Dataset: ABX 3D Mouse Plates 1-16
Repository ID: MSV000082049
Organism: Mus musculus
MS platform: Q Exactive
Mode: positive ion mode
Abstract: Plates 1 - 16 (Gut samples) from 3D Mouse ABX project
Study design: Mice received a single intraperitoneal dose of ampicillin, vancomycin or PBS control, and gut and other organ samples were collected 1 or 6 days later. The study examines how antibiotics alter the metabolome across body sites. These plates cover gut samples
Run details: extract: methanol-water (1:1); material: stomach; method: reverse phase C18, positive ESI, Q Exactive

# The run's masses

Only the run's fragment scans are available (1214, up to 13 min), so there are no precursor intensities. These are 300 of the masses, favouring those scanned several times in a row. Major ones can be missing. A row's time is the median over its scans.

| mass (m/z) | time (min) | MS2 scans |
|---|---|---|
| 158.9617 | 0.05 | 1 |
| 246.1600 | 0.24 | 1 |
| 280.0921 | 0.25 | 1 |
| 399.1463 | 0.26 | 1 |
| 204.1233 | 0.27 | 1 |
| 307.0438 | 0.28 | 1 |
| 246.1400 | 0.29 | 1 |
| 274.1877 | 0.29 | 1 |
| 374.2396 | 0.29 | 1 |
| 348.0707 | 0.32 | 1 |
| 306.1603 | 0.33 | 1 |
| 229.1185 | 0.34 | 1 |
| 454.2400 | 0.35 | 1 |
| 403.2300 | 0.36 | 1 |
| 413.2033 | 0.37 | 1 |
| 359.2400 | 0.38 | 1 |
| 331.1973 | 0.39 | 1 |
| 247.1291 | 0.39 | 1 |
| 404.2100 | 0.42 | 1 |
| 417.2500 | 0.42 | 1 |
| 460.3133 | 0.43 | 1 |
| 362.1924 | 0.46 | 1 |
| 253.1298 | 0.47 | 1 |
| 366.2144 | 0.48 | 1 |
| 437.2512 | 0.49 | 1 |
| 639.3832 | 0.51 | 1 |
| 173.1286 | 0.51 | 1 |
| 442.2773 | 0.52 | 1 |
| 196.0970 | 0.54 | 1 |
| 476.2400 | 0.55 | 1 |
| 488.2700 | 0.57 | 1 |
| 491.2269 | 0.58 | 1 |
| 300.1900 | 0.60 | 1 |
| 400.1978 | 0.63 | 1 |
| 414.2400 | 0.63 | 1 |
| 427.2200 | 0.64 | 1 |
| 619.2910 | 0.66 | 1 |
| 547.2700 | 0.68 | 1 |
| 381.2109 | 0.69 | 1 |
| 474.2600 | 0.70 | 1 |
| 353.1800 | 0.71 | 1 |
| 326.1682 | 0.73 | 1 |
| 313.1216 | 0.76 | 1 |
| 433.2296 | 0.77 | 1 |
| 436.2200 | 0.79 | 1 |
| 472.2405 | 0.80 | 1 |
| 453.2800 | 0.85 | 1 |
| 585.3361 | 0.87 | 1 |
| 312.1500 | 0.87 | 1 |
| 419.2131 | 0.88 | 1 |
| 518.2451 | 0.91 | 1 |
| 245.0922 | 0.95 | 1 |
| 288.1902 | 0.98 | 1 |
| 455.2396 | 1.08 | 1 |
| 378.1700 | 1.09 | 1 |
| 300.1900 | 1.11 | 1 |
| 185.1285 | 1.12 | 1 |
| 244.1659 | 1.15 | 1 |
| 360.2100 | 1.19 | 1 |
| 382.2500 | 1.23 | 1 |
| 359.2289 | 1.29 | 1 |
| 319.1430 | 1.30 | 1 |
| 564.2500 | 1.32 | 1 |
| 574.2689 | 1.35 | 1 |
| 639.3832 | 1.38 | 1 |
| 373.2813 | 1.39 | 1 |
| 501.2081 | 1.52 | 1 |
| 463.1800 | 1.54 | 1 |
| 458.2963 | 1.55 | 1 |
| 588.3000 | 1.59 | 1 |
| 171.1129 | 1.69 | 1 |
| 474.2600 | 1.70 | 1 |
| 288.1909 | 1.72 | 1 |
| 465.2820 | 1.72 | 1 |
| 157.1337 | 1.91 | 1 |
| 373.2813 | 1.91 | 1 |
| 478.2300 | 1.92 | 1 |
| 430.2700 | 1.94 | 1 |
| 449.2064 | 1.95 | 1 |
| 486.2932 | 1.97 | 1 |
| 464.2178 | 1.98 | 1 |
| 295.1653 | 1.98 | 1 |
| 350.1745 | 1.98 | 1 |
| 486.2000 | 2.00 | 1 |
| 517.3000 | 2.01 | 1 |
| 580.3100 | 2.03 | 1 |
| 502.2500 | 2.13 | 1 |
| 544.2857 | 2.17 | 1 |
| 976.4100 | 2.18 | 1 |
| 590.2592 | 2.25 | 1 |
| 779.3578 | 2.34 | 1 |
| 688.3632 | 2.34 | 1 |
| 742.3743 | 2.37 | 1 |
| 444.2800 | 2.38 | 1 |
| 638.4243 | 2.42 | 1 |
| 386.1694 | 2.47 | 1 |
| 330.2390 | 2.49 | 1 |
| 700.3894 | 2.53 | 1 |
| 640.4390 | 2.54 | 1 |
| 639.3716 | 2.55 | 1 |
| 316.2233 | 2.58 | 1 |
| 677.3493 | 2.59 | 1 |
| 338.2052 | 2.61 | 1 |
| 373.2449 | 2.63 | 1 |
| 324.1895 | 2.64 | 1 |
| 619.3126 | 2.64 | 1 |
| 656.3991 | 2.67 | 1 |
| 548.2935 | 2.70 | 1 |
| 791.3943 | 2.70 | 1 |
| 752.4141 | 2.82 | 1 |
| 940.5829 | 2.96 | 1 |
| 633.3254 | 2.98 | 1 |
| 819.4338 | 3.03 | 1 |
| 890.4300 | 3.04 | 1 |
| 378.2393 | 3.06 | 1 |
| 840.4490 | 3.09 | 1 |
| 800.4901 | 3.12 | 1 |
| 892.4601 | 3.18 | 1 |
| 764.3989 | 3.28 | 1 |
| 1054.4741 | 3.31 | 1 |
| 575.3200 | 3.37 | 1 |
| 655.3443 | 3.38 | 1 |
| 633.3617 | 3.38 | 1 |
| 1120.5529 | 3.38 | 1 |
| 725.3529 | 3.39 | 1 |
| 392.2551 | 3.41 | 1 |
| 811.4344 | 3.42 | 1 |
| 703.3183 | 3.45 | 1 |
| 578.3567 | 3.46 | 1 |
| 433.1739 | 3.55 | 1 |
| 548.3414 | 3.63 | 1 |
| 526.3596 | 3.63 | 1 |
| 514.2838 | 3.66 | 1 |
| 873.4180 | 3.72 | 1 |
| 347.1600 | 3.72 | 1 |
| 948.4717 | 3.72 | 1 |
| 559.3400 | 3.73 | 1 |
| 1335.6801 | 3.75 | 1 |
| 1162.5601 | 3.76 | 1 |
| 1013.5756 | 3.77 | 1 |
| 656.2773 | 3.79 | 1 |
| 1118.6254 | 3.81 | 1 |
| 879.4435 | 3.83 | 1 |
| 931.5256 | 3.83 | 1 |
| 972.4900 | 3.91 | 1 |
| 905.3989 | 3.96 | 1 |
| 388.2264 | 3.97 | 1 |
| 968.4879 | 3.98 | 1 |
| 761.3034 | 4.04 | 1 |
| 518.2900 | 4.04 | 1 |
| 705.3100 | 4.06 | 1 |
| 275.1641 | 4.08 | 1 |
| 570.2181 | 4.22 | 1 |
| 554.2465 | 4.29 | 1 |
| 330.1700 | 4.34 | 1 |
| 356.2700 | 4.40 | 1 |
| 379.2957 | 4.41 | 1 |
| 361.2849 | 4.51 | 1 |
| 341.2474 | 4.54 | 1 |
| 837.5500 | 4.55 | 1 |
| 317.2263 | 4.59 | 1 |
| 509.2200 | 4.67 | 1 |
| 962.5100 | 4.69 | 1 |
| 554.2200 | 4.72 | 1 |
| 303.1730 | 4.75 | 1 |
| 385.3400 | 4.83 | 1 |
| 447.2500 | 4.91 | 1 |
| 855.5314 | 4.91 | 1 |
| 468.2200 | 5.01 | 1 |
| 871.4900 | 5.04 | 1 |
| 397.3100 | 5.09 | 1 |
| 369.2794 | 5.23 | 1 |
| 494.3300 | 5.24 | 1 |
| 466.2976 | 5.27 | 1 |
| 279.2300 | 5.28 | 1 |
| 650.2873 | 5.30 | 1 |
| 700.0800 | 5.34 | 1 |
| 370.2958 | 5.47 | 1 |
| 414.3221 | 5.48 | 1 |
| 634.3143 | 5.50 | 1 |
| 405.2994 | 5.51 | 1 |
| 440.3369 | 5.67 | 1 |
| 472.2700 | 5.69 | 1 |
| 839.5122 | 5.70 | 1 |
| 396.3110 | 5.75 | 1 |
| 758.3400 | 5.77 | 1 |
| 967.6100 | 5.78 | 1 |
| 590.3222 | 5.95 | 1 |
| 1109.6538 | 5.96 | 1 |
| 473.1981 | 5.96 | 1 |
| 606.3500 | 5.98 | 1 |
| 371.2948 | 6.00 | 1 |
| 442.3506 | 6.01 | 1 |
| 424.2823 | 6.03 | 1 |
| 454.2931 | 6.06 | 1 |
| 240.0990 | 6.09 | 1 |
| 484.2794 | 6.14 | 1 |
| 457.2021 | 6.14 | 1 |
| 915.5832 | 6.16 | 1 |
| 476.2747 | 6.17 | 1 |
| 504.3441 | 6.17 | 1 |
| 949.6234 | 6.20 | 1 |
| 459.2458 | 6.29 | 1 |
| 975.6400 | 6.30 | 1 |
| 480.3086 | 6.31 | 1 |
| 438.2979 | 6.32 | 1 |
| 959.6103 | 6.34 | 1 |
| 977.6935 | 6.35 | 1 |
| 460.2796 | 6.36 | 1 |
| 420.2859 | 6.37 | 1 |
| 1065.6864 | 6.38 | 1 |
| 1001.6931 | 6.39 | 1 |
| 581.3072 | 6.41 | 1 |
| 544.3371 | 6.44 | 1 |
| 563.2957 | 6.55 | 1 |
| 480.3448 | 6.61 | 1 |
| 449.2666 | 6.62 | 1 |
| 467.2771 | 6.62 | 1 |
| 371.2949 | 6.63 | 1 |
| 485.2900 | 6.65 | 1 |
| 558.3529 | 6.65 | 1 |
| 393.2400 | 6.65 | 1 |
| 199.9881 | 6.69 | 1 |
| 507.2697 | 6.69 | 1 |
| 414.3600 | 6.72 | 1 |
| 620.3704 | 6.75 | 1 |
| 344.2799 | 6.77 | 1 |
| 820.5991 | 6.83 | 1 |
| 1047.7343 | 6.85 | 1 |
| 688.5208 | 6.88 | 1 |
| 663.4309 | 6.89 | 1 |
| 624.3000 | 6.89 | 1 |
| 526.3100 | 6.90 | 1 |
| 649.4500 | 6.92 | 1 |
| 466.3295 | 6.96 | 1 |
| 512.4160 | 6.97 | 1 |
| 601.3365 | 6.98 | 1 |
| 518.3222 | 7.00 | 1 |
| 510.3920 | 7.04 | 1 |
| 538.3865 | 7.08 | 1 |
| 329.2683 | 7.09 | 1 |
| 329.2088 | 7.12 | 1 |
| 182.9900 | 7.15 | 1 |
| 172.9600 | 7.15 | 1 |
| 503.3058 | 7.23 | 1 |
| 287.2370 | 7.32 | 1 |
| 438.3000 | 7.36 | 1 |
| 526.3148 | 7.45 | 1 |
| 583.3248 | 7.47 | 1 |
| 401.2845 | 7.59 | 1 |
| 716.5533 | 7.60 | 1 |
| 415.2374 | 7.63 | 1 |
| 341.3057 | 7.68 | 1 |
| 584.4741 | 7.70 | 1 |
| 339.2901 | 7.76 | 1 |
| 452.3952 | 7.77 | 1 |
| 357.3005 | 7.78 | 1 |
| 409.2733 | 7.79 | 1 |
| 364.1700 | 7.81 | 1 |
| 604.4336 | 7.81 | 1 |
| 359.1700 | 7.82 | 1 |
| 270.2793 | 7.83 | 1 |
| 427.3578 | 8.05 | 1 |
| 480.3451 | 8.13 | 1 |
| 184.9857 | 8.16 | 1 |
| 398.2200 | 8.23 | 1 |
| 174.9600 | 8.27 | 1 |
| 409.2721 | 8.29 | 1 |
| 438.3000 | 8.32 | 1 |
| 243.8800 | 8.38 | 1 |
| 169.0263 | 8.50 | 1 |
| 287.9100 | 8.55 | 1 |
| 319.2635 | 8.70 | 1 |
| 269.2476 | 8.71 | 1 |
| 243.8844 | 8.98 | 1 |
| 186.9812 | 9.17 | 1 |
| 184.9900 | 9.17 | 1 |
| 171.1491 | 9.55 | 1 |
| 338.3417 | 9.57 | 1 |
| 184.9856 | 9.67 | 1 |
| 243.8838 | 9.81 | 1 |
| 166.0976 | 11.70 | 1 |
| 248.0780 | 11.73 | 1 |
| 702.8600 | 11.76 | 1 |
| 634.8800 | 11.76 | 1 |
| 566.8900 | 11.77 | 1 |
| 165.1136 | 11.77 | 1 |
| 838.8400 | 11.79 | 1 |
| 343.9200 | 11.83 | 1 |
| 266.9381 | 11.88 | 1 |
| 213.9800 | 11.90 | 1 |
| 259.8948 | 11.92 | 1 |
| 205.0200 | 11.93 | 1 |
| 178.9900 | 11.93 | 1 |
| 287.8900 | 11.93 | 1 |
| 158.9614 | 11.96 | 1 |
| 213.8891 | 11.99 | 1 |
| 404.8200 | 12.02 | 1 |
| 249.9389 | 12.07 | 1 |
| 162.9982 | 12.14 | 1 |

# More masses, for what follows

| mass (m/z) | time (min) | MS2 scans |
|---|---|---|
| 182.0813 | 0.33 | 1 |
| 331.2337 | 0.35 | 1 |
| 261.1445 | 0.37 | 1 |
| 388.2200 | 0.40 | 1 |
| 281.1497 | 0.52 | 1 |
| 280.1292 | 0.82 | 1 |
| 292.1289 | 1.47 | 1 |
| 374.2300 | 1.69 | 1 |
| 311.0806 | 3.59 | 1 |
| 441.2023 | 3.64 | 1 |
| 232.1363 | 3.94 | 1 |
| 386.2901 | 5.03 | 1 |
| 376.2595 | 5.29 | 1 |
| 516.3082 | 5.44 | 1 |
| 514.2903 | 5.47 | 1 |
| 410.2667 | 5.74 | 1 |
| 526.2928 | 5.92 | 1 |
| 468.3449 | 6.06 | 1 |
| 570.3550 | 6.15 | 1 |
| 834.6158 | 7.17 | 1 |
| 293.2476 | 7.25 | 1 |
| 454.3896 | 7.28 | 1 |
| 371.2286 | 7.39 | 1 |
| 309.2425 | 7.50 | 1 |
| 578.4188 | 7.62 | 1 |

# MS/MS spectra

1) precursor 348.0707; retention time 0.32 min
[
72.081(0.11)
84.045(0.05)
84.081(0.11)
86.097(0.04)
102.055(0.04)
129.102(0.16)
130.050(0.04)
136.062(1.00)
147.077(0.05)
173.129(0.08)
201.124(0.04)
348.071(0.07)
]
Tentative: adenosine 5'-monophosphate (C10H14N5O7P, [M+H]+), OP(=O)(O)OCC1OC(n2cnc3c(N)ncnc32)C(O)C1O, or a close isomer. Alternative with the same formula: 3'-AMP (Nc1ncnc2c1ncn2C1OC(CO)C(OP(=O)(O)O)C1O).

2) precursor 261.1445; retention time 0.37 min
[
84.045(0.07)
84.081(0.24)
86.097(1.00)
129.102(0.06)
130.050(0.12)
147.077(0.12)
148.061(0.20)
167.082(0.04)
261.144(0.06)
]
Peaks explained: 148.061 C5H10NO4+, 86.097 C5H12N+, 84.081 C5H10N+. Leu-Glu, C11H20N2O5, [M+H]+, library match (level 2). SMILES CC(C)CC(N)C(=O)NC(CCC(=O)O)C(=O)O Regioisomers cannot be ruled out by MS2.

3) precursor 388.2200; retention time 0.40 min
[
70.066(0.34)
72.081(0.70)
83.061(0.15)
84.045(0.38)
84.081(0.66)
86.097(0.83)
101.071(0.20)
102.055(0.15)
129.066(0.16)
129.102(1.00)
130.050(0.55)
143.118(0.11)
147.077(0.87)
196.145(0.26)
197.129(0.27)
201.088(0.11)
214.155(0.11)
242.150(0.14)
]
Fragment formulas: 147.077 C5H11N2O3+, 86.097 C5H12N+. Tentatively Gln-Leu-Gln, CC(C)CC(NC(=O)C(N)CCC(N)=O)C(=O)NC(CCC(N)=O)C(=O)O or a related isomer (C16H29N5O6, [M+H]+). Confidence 0.51.
Structure candidates for C16H29N5O6 [M+H]+, most likely first: 15% Gln-Leu-Gln, CC(C)CC(NC(=O)C(N)CCC(N)=O)C(=O)NC(CCC(N)=O)C(=O)O; 85% other

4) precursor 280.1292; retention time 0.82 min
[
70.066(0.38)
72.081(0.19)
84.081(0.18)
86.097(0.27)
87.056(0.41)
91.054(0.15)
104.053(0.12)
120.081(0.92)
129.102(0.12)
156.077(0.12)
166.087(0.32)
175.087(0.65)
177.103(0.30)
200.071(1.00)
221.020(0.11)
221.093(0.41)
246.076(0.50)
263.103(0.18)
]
Neutral formula C13H17N3O4 ([M+H]+); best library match asparaginyl-phenylalanine, SMILES NC(=O)CC(N)C(=O)NC(Cc1ccccc1)C(=O)O.

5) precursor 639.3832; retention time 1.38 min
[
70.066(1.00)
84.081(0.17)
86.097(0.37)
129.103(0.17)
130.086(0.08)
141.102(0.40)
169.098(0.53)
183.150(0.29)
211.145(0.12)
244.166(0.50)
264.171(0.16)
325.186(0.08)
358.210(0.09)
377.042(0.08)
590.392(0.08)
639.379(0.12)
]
Tentatively CC(C)CC(NC(=O)C1CCCN1C(=O)C(C)N)C(=O)NC(CC(N)=O)C(=O)N1CCCC1C(=O)NC(CCCCN)C(=O)O or a related isomer (C29H50N8O8, [M+H]+). Confidence 0.52. Likely class: Peptidomimetics.
Structure candidates for C29H50N8O8 [M+H]+, most likely first: 28% CC(C)CC(NC(=O)C1CCCN1C(=O)C(C)N)C(=O)NC(CC(N)=O)C(=O)N1CCCC1C(=O)NC(CCCCN)C(=O)O; 72% other

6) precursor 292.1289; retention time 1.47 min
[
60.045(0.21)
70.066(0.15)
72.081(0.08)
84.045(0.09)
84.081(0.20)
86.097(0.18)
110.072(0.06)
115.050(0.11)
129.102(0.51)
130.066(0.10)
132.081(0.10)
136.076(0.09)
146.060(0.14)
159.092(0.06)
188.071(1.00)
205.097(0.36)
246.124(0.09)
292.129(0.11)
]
Peaks explained: 205.097 C11H13N2O2+, 188.071 C11H10NO2+, 60.045 C2H6NO+. Likely NC(CO)C(=O)NC(Cc1c[nH]c2ccccc12)C(=O)O or a close isomer (C14H17N3O4, [M+H]+). Confidence 0.73.

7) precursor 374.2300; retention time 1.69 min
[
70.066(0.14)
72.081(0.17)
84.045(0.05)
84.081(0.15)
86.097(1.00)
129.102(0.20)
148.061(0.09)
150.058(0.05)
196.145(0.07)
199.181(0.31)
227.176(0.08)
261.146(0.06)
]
Fragments: 199.181 C11H23N2O+, 86.097 C5H12N+, 84.081 C5H10N+, 72.081 C4H10N+. Tentatively Ile-Ile-Glu, CCC(C)C(N)C(=O)NC(C(=O)NC(CCC(=O)O)C(=O)O)C(C)CC or a related isomer (C17H31N3O6, [M+H]+). Confidence 0.51.
Structure candidates for C17H31N3O6 [M+H]+, most likely first: 16% Ile-Ile-Glu, CCC(C)C(N)C(=O)NC(C(=O)NC(CCC(=O)O)C(=O)O)C(C)CC; 10% Leu-Leu-Glu, CC(C)CC(N)C(=O)NC(CC(C)C)C(=O)NC(CCC(=O)O)C(=O)O; 7% Ile-Leu-Glu, CCC(C)C(N)C(=O)NC(CC(C)C)C(=O)NC(CCC(=O)O)C(=O)O; 5% Leu-Ile-Glu, CCC(C)C(NC(=O)C(N)CC(C)C)C(=O)NC(CCC(=O)O)C(=O)O; 62% other

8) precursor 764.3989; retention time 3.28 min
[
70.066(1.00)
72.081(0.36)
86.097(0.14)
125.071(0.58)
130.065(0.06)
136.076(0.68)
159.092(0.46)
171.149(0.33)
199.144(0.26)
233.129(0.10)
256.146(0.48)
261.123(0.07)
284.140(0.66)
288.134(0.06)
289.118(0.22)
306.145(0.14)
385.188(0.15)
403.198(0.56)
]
Likely CC(C)C(N)C(=O)NC(C(=O)NC(Cc1ccc(O)cc1)C(=O)N1CCCC1C(=O)NC(Cc1c[nH]c2ccccc12)C(=O)NC(C(=O)O)C(C)O)C(C)C or a close isomer (C39H53N7O9, [M+H]+). Confidence 0.78.

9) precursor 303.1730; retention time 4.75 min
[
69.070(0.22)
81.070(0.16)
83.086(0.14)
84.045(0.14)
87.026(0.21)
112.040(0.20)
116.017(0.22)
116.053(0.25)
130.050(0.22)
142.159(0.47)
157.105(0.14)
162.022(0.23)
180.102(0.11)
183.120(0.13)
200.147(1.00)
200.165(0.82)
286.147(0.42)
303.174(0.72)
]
Precursor loses NH3 to 286.147. Likely 2-[(2-octyl-1,3-thiazolidine-4-carbonyl)amino]acetic acid, CCCCCCCCC1NC(C(=O)NCC(=O)O)CS1 or a close isomer (C14H26N2O3S, [M+H]+). Confidence 0.72. Likely class: Carboxylic acids and derivatives.

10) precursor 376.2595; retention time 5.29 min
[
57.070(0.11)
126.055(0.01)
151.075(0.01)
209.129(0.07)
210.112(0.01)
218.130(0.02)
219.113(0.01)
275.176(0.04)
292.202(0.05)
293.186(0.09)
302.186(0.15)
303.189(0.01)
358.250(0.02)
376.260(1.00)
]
Precursor loses H2O to 358.250. Fragments: 302.186 C17H24N3O2+, 293.186 C16H25N2O3+, 209.129 C11H17N2O2+, 57.070 C4H9+. [M+H]+ of C21H33N3O3, probably CC(C)(C)C(=O)Nc1cc(NC(=O)C(C)(C)C)cc(NC(=O)C(C)(C)C)c1. Confidence 0.76.
Structure candidates for C21H33N3O3 [M+H]+, most likely first: 76% CC(C)(C)C(=O)Nc1cc(NC(=O)C(C)(C)C)cc(NC(=O)C(C)(C)C)c1; 24% other

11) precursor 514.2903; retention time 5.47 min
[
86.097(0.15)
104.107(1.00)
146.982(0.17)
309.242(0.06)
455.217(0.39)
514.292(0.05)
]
[M+Na]+ of LPC 16:2, C24H46NO7P. Confidence 0.99.

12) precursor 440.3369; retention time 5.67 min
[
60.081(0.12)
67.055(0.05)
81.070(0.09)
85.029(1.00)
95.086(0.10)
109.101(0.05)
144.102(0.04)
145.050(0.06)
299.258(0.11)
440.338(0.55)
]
Fragment formulas: 299.258 C18H35O3+, 85.029 C4H5O2+, 60.081 C3H10N+. Lipid: CAR 18:2;O (C25H45NO5, [M+H]+).

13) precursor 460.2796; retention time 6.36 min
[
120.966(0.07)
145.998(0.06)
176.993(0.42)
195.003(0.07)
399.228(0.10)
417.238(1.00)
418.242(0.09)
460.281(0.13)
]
A weak lead: LPE O-16:1, C21H44NO6P, [M+Na]+. Confidence 0.54.

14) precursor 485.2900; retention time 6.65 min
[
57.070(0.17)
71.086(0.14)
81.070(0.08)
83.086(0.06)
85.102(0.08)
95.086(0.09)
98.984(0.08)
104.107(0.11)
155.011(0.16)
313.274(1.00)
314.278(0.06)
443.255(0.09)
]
A weak lead: LPG 16:0, C22H45O9P, [M+H]+. Confidence 0.66.

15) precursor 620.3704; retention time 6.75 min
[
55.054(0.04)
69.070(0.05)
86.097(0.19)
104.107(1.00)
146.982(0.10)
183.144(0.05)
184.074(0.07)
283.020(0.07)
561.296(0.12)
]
Precursor loses C3H9N to 561.296. A weak lead: LPC 24:5, C32H56NO7P, [M+Na]+. Confidence 0.69.

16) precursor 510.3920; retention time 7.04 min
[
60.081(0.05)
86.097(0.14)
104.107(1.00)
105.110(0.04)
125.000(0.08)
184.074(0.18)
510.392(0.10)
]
LPC O-18:0, C26H56NO6P, [M+H]+ (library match).

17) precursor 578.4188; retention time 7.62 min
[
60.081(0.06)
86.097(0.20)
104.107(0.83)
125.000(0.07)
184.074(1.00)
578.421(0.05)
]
Fragment formulas: 184.074 C5H15NO4P+, 125.000 C2H6O4P+, 104.107 C5H14NO+, 86.097 C5H12N+. LPC 22:1, C30H60NO7P, [M+H]+; lysophosphatidylcholine by its class-specific fragments.

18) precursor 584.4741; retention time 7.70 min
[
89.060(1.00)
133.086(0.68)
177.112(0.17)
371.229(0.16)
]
Tentatively CCCCCCCCCCCCCCOCCOCCOCCOCCOCCOCCOCCOCCO or a related isomer (C30H62O9, [M+NH4]+). Confidence 0.60. Likely class: Organooxygen compounds.

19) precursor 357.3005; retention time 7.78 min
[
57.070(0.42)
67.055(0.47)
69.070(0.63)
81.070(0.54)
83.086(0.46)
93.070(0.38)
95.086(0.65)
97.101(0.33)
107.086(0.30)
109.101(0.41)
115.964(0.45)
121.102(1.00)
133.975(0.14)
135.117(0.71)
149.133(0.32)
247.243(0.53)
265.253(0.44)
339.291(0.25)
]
Precursor loses H2O to 339.291. Peaks explained: 247.243 C18H31+, 135.117 C10H15+, 121.102 C9H13+, 95.086 C7H11+, 81.070 C6H9+, 69.070 C5H9+. A weak lead: MG 18:1, C21H40O4, [M+H]+. Confidence 0.50.

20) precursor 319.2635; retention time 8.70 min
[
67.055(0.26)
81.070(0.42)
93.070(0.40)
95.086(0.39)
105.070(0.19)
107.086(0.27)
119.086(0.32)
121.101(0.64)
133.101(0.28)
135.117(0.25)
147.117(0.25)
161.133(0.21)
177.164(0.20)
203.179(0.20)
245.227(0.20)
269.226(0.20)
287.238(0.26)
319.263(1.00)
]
Precursor loses CH4O to 287.238. A weak lead: FA 20:3;O methyl ester, C21H36O3, [M+H-H2O]+. Confidence 0.74.

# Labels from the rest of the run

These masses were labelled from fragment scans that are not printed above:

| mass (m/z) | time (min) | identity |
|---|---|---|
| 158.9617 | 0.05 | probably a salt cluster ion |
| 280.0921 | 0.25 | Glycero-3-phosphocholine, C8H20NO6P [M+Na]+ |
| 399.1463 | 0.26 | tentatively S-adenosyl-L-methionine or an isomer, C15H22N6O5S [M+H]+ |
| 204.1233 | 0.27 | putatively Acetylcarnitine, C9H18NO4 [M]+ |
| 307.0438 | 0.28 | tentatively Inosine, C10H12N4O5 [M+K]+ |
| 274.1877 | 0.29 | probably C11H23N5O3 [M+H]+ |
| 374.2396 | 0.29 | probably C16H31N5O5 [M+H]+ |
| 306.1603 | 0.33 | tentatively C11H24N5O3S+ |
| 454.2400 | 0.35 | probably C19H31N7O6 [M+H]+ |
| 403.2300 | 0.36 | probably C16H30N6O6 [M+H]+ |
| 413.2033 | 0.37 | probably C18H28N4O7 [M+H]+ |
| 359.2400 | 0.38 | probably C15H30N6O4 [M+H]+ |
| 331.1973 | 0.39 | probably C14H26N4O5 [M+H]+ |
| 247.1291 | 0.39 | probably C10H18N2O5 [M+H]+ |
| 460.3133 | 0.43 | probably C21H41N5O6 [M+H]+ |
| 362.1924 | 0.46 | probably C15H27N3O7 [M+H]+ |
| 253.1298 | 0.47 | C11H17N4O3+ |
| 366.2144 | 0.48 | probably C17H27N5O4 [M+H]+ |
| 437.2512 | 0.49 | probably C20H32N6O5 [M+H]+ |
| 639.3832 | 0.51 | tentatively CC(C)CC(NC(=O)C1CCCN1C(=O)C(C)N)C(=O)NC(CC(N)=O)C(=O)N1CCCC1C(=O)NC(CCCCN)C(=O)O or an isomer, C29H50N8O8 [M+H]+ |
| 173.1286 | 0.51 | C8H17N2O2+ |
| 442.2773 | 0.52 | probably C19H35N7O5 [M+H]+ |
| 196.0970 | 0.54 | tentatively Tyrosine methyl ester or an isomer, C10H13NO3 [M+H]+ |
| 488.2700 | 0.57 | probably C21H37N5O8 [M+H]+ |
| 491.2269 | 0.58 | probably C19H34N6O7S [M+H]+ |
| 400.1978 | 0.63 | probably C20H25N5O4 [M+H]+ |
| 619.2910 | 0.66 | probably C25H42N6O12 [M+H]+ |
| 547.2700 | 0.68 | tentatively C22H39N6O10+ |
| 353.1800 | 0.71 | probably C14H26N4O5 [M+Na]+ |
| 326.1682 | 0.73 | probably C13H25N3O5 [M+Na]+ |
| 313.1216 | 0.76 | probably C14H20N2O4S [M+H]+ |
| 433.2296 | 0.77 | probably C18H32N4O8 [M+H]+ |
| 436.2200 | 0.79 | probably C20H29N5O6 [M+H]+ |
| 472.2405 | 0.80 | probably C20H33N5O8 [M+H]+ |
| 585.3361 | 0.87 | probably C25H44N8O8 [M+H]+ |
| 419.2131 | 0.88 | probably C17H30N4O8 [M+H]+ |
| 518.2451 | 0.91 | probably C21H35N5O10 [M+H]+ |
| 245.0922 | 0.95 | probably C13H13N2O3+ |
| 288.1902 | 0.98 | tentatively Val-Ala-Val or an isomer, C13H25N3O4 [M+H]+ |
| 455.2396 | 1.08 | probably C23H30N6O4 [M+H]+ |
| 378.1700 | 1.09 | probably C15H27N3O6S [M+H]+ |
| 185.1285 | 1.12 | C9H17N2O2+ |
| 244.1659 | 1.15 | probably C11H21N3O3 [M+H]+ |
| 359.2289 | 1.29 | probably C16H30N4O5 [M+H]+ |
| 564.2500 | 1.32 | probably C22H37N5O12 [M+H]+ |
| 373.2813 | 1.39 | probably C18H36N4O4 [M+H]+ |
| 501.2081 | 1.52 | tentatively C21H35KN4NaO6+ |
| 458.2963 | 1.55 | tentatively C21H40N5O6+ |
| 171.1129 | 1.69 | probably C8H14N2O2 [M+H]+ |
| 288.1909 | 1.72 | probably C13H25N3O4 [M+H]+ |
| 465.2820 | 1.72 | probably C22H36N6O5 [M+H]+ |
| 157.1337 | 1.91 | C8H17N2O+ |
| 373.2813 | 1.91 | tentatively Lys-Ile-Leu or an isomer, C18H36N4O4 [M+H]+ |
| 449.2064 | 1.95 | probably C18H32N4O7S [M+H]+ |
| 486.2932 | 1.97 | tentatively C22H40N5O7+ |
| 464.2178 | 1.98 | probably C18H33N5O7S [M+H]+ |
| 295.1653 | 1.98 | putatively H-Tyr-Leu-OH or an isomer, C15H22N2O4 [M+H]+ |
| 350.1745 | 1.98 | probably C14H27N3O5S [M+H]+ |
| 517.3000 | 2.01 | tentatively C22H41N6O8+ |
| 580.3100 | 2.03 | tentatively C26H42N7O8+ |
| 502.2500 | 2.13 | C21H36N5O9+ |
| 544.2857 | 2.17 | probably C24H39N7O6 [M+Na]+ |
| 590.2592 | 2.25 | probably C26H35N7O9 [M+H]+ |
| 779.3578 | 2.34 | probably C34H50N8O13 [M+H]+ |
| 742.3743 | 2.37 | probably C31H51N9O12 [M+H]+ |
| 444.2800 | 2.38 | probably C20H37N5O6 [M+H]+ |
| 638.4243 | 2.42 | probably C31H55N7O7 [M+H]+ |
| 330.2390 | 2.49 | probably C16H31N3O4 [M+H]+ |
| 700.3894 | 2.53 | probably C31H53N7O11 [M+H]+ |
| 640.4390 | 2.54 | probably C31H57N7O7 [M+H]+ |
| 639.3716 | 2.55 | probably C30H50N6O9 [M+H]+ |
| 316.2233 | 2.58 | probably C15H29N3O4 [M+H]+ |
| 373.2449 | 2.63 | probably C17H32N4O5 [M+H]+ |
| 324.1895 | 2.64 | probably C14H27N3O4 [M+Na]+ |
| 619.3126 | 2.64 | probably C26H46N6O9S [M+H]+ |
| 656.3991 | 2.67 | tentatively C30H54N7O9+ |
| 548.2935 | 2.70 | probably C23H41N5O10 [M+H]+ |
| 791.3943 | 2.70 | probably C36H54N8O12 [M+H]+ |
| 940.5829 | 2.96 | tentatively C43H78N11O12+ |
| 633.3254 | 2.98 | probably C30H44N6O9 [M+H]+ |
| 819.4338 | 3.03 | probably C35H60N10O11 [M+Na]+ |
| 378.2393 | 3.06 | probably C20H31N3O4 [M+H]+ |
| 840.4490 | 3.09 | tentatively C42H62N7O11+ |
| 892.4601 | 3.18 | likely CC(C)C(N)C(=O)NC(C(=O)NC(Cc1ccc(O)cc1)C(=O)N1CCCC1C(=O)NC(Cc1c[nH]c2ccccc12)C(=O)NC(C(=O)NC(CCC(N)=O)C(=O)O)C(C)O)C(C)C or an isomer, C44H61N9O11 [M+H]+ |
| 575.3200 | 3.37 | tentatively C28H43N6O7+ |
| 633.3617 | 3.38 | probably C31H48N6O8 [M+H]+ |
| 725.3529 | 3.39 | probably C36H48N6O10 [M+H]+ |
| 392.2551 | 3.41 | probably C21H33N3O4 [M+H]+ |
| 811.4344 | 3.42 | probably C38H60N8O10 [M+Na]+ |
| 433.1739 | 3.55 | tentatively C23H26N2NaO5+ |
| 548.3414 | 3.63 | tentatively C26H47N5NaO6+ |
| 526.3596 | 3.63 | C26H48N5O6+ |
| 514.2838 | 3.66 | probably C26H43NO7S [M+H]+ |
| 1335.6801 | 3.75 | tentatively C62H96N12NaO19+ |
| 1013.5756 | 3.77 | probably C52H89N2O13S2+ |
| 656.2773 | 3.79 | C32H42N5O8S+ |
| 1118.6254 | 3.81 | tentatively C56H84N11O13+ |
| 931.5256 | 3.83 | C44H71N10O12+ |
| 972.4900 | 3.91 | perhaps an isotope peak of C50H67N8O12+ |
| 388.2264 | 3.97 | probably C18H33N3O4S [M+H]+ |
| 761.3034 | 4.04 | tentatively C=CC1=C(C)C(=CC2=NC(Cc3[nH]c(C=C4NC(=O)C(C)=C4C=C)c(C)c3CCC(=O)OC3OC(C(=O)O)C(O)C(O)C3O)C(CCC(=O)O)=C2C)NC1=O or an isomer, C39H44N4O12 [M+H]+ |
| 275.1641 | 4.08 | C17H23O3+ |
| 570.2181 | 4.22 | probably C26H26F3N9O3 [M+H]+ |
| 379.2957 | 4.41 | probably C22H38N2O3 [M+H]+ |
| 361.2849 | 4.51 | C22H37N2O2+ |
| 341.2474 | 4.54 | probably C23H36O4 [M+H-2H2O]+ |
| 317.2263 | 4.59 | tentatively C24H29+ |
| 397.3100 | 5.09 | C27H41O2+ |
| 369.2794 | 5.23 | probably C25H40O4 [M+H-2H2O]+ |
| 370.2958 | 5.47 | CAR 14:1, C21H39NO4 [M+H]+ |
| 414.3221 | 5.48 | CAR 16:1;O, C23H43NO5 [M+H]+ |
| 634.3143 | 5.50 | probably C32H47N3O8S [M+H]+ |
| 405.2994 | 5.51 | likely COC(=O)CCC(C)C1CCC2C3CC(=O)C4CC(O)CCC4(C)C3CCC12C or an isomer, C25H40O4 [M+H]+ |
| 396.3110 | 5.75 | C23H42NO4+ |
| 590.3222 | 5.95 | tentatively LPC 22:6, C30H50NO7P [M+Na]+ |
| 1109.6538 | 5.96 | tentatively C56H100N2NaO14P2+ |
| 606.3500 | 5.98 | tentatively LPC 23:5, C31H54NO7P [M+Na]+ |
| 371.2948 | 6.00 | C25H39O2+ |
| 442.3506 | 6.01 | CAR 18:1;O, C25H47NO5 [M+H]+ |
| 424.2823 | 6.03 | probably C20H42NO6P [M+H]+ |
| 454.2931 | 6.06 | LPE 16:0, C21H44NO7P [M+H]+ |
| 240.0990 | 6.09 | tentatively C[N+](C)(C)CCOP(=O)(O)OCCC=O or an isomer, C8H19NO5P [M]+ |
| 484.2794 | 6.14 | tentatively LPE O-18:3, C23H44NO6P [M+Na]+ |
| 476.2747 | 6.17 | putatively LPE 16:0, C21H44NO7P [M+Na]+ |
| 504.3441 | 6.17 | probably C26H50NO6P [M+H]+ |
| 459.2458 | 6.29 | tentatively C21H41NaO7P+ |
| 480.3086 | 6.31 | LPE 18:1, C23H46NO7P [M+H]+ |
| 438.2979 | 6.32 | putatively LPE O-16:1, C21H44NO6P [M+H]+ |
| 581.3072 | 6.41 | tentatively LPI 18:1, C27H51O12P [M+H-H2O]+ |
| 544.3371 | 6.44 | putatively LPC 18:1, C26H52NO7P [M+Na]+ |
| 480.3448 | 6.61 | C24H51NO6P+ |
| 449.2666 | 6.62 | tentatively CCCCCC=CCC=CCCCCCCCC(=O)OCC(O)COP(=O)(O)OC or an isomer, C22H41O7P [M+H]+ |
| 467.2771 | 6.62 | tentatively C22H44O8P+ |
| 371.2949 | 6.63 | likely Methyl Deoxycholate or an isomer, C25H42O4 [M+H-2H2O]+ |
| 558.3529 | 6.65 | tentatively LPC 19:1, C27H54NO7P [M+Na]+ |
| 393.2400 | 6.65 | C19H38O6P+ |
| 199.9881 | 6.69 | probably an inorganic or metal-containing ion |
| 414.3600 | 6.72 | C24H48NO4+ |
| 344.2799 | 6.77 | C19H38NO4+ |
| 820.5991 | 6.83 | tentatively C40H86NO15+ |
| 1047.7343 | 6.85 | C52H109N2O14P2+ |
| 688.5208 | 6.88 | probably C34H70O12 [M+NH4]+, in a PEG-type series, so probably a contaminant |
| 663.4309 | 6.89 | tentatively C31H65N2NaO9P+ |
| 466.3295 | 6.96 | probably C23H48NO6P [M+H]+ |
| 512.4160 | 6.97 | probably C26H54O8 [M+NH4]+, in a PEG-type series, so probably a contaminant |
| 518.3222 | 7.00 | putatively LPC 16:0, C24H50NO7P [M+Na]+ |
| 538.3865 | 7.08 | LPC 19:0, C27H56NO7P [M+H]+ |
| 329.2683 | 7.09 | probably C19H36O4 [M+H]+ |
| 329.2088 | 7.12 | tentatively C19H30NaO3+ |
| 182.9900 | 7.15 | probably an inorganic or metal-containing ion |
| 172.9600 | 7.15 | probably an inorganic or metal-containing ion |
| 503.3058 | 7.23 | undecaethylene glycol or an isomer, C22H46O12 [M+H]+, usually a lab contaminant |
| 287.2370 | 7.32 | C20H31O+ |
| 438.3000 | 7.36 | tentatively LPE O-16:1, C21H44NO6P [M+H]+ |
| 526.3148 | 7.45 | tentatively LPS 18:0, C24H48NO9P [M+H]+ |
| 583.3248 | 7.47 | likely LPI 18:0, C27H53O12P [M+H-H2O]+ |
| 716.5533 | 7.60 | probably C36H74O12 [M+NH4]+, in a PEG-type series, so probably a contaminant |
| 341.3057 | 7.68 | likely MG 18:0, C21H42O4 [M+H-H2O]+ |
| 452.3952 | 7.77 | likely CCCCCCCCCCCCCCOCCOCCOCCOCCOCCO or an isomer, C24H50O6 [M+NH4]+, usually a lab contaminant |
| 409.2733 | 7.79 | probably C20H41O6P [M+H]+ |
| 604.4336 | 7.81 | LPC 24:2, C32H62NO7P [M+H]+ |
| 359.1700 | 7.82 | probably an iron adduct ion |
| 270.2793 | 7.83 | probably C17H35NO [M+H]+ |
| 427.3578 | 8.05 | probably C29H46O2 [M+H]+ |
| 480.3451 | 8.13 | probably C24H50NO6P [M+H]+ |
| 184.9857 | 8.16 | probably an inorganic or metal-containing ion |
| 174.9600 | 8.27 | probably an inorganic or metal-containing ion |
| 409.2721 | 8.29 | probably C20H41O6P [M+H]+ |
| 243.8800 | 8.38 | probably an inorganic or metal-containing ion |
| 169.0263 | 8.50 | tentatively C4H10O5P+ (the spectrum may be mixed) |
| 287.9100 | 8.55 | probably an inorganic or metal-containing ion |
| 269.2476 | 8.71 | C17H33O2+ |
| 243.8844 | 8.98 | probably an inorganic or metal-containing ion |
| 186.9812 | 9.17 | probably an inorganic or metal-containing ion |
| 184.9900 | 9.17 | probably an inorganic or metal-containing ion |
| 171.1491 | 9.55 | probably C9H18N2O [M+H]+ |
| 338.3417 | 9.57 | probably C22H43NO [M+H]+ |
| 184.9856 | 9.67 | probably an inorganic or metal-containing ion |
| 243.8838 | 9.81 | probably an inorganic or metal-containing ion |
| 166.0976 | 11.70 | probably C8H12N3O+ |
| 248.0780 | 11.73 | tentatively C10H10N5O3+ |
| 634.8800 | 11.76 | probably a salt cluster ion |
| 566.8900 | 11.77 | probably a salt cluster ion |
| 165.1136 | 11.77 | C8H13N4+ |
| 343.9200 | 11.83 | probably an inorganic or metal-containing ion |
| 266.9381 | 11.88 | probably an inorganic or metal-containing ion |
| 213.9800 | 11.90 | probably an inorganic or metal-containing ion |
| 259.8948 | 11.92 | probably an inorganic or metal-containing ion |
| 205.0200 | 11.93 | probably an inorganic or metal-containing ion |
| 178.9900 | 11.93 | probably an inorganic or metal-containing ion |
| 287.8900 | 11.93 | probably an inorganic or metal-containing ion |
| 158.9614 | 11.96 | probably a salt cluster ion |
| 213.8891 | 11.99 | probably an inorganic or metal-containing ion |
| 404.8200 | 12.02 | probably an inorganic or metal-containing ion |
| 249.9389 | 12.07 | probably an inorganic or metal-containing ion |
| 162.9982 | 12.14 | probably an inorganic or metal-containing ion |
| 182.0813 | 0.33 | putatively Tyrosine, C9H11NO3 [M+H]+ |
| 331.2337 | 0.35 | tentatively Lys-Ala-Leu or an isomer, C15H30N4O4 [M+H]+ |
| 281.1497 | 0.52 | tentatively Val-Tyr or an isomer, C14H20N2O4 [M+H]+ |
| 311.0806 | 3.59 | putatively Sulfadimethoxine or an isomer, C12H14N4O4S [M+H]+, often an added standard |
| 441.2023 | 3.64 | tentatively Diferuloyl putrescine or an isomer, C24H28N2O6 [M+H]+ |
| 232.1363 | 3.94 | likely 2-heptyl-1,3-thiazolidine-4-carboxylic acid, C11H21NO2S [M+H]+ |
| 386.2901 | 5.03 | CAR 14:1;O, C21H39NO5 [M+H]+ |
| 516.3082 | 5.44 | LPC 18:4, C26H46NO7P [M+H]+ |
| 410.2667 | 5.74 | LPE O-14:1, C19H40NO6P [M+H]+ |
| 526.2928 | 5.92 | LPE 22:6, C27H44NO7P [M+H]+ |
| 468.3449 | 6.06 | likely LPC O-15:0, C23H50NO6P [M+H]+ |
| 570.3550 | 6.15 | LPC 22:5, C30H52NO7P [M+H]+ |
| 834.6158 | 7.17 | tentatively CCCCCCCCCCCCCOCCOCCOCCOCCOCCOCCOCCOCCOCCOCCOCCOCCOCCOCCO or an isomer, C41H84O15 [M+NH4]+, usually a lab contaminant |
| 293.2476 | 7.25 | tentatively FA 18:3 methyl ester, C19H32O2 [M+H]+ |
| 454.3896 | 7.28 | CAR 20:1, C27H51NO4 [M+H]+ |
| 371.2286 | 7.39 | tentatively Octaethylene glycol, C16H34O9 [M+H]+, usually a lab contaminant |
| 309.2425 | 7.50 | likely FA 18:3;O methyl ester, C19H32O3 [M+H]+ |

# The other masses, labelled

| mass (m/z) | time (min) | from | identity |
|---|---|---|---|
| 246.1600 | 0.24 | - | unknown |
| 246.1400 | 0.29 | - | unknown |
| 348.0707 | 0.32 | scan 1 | tentatively adenosine 5'-monophosphate or an isomer, C10H14N5O7P [M+H]+ |
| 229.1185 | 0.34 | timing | probably [M+H-H2O]+ of the molecule that gives 247.1291 (C10H18N2O5) |
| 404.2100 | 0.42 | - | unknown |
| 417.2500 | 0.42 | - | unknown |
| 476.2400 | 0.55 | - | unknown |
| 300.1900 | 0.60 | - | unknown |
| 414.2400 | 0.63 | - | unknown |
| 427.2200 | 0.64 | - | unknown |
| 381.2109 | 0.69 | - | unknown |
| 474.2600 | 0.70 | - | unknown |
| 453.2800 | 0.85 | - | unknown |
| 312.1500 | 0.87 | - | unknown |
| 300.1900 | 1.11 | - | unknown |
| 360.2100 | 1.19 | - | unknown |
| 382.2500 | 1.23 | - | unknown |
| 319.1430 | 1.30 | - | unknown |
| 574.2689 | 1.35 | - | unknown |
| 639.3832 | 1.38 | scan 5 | tentatively CC(C)CC(NC(=O)C1CCCN1C(=O)C(C)N)C(=O)NC(CC(N)=O)C(=O)N1CCCC1C(=O)NC(CCCCN)C(=O)O or an isomer, C29H50N8O8 [M+H]+ |
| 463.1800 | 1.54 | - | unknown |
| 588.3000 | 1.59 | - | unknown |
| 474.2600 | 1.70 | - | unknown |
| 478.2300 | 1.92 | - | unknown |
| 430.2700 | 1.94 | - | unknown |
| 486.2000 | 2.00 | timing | probably [M+Na]+ of the molecule that gives 464.2178 (C18H33N5O7S) |
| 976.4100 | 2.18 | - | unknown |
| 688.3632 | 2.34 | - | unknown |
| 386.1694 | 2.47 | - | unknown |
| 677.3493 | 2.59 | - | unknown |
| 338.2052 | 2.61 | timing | probably [M+Na]+ of the molecule that gives 316.2233 (C15H29N3O4) |
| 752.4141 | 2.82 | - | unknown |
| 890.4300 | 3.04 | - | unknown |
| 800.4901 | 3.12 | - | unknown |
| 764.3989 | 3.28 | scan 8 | likely CC(C)C(N)C(=O)NC(C(=O)NC(Cc1ccc(O)cc1)C(=O)N1CCCC1C(=O)NC(Cc1c[nH]c2ccccc12)C(=O)NC(C(=O)O)C(C)O)C(C)C or an isomer, C39H53N7O9 [M+H]+ |
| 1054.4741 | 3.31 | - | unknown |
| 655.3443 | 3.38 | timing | probably [M+Na]+ of the molecule that gives 633.3617 (C31H48N6O8) |
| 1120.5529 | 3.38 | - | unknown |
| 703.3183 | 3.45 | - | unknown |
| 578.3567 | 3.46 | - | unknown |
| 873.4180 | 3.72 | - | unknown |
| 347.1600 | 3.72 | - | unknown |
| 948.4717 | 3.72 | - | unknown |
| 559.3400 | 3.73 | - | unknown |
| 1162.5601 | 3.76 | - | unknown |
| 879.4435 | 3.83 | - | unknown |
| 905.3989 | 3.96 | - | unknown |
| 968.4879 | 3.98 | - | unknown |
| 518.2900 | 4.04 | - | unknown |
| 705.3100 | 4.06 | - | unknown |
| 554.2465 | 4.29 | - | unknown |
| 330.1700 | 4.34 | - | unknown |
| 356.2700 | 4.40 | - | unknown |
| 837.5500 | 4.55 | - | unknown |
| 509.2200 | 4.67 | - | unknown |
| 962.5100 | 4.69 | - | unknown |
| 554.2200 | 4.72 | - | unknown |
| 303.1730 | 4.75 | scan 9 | likely 2-[(2-octyl-1,3-thiazolidine-4-carbonyl)amino]acetic acid or an isomer, C14H26N2O3S [M+H]+ |
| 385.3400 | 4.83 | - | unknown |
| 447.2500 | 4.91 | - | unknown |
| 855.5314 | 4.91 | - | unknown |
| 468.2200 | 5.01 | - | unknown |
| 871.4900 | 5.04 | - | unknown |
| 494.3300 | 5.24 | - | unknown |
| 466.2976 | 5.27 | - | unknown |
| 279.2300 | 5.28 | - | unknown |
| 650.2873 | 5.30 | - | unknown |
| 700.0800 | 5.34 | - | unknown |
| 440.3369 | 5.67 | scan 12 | CAR 18:2;O, C25H45NO5 [M+H]+ |
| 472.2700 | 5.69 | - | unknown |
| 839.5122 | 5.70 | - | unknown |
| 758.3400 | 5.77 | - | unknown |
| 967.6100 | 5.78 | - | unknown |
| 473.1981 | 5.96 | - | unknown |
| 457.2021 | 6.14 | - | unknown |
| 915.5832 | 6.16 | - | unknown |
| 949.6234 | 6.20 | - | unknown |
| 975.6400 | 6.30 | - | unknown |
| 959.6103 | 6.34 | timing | probably [2M+H]+ of the molecule that gives 480.3086 (LPE 18:1) |
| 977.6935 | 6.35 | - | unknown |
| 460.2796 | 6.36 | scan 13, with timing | probably [M+Na]+ of the molecule that gives 438.2979 (putatively LPE O-16:1) |
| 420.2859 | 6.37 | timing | probably [M+H-H2O]+ of the molecule that gives 438.2979 (putatively LPE O-16:1) |
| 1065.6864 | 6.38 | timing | probably [2M+Na]+ of the molecule that gives 544.3371 (putatively LPC 18:1) |
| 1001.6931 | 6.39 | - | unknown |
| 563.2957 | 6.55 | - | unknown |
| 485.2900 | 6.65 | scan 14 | tentatively LPG 16:0, C22H45O9P [M+H]+ |
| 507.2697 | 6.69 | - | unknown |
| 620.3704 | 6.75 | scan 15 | tentatively LPC 24:5, C32H56NO7P [M+Na]+ |
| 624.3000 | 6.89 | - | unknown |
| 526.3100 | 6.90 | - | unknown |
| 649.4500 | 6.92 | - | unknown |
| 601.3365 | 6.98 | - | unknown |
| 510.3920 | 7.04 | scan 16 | putatively LPC O-18:0, C26H56NO6P [M+H]+ |
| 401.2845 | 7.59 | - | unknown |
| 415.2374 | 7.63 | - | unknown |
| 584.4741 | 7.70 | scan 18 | tentatively CCCCCCCCCCCCCCOCCOCCOCCOCCOCCOCCOCCOCCO or an isomer, C30H62O9 [M+NH4]+, usually a lab contaminant |
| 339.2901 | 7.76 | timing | probably [M+H-H2O]+ of the molecule that gives 357.3005 (tentatively MG 18:1) |
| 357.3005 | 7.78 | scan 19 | tentatively MG 18:1, C21H40O4 [M+H]+ |
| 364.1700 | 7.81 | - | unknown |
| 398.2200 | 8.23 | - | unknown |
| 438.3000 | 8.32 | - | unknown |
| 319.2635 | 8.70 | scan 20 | tentatively FA 20:3;O methyl ester, C21H36O3 [M+H-H2O]+ |
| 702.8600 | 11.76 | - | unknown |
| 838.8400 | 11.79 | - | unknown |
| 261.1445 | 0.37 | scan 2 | putatively Leu-Glu or an isomer, C11H20N2O5 [M+H]+ |
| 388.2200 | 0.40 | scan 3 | tentatively Gln-Leu-Gln or an isomer, C16H29N5O6 [M+H]+ |
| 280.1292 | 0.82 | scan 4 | putatively asparaginyl-phenylalanine, C13H17N3O4 [M+H]+ |
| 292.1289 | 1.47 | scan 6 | likely NC(CO)C(=O)NC(Cc1c[nH]c2ccccc12)C(=O)O or an isomer, C14H17N3O4 [M+H]+ |
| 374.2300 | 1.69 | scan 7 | tentatively Ile-Ile-Glu or an isomer, C17H31N3O6 [M+H]+ |
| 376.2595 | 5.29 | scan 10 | likely CC(C)(C)C(=O)Nc1cc(NC(=O)C(C)(C)C)cc(NC(=O)C(C)(C)C)c1, C21H33N3O3 [M+H]+, usually a lab contaminant |
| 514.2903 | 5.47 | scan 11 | LPC 16:2, C24H46NO7P [M+Na]+ |
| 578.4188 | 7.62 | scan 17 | LPC 22:1, C30H60NO7P [M+H]+ |

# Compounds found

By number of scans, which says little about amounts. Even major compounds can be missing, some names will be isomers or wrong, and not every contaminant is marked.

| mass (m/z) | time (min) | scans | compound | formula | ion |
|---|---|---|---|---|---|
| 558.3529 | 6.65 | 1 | tentatively LPC 19:1 | C27H54NO7P | [M+Na]+ |
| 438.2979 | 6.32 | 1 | putatively LPE O-16:1 | C21H44NO6P | [M+H]+ |
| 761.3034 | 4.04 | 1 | tentatively C=CC1=C(C)C(=CC2=NC(Cc3[nH]c(C=C4NC(=O)C(C)=C4C=C)c(C)c3CCC(=O)OC3OC(C(=O)O)C(O)C(O)C3O)C(CCC(=O)O)=C2C)NC1=O or an isomer | C39H44N4O12 | [M+H]+ |
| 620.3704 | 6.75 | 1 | tentatively LPC 24:5 | C32H56NO7P | [M+Na]+ |
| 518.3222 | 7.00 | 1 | putatively LPC 16:0 | C24H50NO7P | [M+Na]+ |
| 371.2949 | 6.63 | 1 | likely Methyl Deoxycholate or an isomer | C25H42O4 | [M+H-2H2O]+ |
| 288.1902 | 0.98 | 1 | tentatively Val-Ala-Val or an isomer | C13H25N3O4 | [M+H]+ |
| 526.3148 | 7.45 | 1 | tentatively LPS 18:0 | C24H48NO9P | [M+H]+ |
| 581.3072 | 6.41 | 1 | tentatively LPI 18:1 | C27H51O12P | [M+H-H2O]+ |
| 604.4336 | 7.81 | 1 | LPC 24:2 | C32H62NO7P | [M+H]+ |
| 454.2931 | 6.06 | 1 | LPE 16:0 | C21H44NO7P | [M+H]+ |
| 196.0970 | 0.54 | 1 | tentatively Tyrosine methyl ester or an isomer | C10H13NO3 | [M+H]+ |
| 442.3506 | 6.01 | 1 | CAR 18:1;O | C25H47NO5 | [M+H]+ |
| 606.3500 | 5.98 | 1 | tentatively LPC 23:5 | C31H54NO7P | [M+Na]+ |
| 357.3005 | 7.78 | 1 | tentatively MG 18:1 | C21H40O4 | [M+H]+ |
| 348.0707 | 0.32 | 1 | tentatively adenosine 5'-monophosphate or an isomer | C10H14N5O7P | [M+H]+ |
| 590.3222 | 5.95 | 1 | tentatively LPC 22:6 | C30H50NO7P | [M+Na]+ |
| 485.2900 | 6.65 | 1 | tentatively LPG 16:0 | C22H45O9P | [M+H]+ |
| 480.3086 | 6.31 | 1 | LPE 18:1 | C23H46NO7P | [M+H]+ |
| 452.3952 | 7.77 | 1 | likely CCCCCCCCCCCCCCOCCOCCOCCOCCOCCO or an isomer, usually a lab contaminant | C24H50O6 | [M+NH4]+ |
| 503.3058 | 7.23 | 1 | undecaethylene glycol or an isomer, usually a lab contaminant | C22H46O12 | [M+H]+ |
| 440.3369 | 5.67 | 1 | CAR 18:2;O | C25H45NO5 | [M+H]+ |
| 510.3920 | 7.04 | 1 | putatively LPC O-18:0 | C26H56NO6P | [M+H]+ |
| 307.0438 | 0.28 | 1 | tentatively Inosine | C10H12N4O5 | [M+K]+ |
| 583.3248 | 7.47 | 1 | likely LPI 18:0 | C27H53O12P | [M+H-H2O]+ |
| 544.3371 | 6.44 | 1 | putatively LPC 18:1 | C26H52NO7P | [M+Na]+ |
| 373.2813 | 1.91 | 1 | tentatively Lys-Ile-Leu or an isomer | C18H36N4O4 | [M+H]+ |
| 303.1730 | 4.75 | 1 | likely 2-[(2-octyl-1,3-thiazolidine-4-carbonyl)amino]acetic acid or an isomer | C14H26N2O3S | [M+H]+ |
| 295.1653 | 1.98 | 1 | putatively H-Tyr-Leu-OH or an isomer | C15H22N2O4 | [M+H]+ |
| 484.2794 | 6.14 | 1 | tentatively LPE O-18:3 | C23H44NO6P | [M+Na]+ |
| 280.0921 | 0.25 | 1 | Glycero-3-phosphocholine | C8H20NO6P | [M+Na]+ |
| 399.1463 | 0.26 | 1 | tentatively S-adenosyl-L-methionine or an isomer | C15H22N6O5S | [M+H]+ |
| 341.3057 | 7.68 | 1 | likely MG 18:0 | C21H42O4 | [M+H-H2O]+ |
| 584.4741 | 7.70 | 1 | tentatively CCCCCCCCCCCCCCOCCOCCOCCOCCOCCOCCOCCOCCO or an isomer, usually a lab contaminant | C30H62O9 | [M+NH4]+ |
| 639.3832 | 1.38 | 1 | tentatively CC(C)CC(NC(=O)C1CCCN1C(=O)C(C)N)C(=O)NC(CC(N)=O)C(=O)N1CCCC1C(=O)NC(CCCCN)C(=O)O or an isomer | C29H50N8O8 | [M+H]+ |
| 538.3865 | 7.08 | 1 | LPC 19:0 | C27H56NO7P | [M+H]+ |
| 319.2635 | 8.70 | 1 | tentatively FA 20:3;O methyl ester | C21H36O3 | [M+H-H2O]+ |
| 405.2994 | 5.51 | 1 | likely COC(=O)CCC(C)C1CCC2C3CC(=O)C4CC(O)CCC4(C)C3CCC12C or an isomer | C25H40O4 | [M+H]+ |
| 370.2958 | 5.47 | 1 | CAR 14:1 | C21H39NO4 | [M+H]+ |
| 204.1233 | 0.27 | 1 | putatively Acetylcarnitine | C9H18NO4 | [M]+ |
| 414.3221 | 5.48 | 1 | CAR 16:1;O | C23H43NO5 | [M+H]+ |
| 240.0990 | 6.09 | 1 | tentatively C[N+](C)(C)CCOP(=O)(O)OCCC=O or an isomer | C8H19NO5P | [M]+ |
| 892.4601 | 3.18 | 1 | likely CC(C)C(N)C(=O)NC(C(=O)NC(Cc1ccc(O)cc1)C(=O)N1CCCC1C(=O)NC(Cc1c[nH]c2ccccc12)C(=O)NC(C(=O)NC(CCC(N)=O)C(=O)O)C(C)O)C(C)C or an isomer | C44H61N9O11 | [M+H]+ |
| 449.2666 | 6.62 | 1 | tentatively CCCCCC=CCC=CCCCCCCCC(=O)OCC(O)COP(=O)(O)OC or an isomer | C22H41O7P | [M+H]+ |
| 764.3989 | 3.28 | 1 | likely CC(C)C(N)C(=O)NC(C(=O)NC(Cc1ccc(O)cc1)C(=O)N1CCCC1C(=O)NC(Cc1c[nH]c2ccccc12)C(=O)NC(C(=O)O)C(C)O)C(C)C or an isomer | C39H53N7O9 | [M+H]+ |
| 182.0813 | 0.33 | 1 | putatively Tyrosine | C9H11NO3 | [M+H]+ |
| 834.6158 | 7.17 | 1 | tentatively CCCCCCCCCCCCCOCCOCCOCCOCCOCCOCCOCCOCCOCCOCCOCCOCCOCCOCCO or an isomer, usually a lab contaminant | C41H84O15 | [M+NH4]+ |
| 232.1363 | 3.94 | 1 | likely 2-heptyl-1,3-thiazolidine-4-carboxylic acid | C11H21NO2S | [M+H]+ |
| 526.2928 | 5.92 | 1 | LPE 22:6 | C27H44NO7P | [M+H]+ |
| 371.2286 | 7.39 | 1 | tentatively Octaethylene glycol, usually a lab contaminant | C16H34O9 | [M+H]+ |
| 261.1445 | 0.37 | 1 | putatively Leu-Glu or an isomer | C11H20N2O5 | [M+H]+ |
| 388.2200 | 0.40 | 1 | tentatively Gln-Leu-Gln or an isomer | C16H29N5O6 | [M+H]+ |
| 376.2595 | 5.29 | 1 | likely CC(C)(C)C(=O)Nc1cc(NC(=O)C(C)(C)C)cc(NC(=O)C(C)(C)C)c1, usually a lab contaminant | C21H33N3O3 | [M+H]+ |
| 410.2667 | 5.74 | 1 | LPE O-14:1 | C19H40NO6P | [M+H]+ |
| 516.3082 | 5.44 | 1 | LPC 18:4 | C26H46NO7P | [M+H]+ |
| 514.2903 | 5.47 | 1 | LPC 16:2 | C24H46NO7P | [M+Na]+ |
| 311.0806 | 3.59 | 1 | putatively Sulfadimethoxine or an isomer, often an added standard | C12H14N4O4S | [M+H]+ |
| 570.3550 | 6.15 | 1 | LPC 22:5 | C30H52NO7P | [M+H]+ |
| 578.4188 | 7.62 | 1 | LPC 22:1 | C30H60NO7P | [M+H]+ |
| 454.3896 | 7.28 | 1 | CAR 20:1 | C27H51NO4 | [M+H]+ |
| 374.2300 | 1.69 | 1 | tentatively Ile-Ile-Glu or an isomer | C17H31N3O6 | [M+H]+ |
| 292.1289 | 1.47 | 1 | likely NC(CO)C(=O)NC(Cc1c[nH]c2ccccc12)C(=O)O or an isomer | C14H17N3O4 | [M+H]+ |
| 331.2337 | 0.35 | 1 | tentatively Lys-Ala-Leu or an isomer | C15H30N4O4 | [M+H]+ |
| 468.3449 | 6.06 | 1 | likely LPC O-15:0 | C23H50NO6P | [M+H]+ |
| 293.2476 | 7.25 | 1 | tentatively FA 18:3 methyl ester | C19H32O2 | [M+H]+ |
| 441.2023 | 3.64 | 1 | tentatively Diferuloyl putrescine or an isomer | C24H28N2O6 | [M+H]+ |
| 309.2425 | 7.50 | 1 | likely FA 18:3;O methyl ester | C19H32O3 | [M+H]+ |
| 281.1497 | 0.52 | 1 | tentatively Val-Tyr or an isomer | C14H20N2O4 | [M+H]+ |
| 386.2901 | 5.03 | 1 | CAR 14:1;O | C21H39NO5 | [M+H]+ |
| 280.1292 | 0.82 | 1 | putatively asparaginyl-phenylalanine | C13H17N3O4 | [M+H]+ |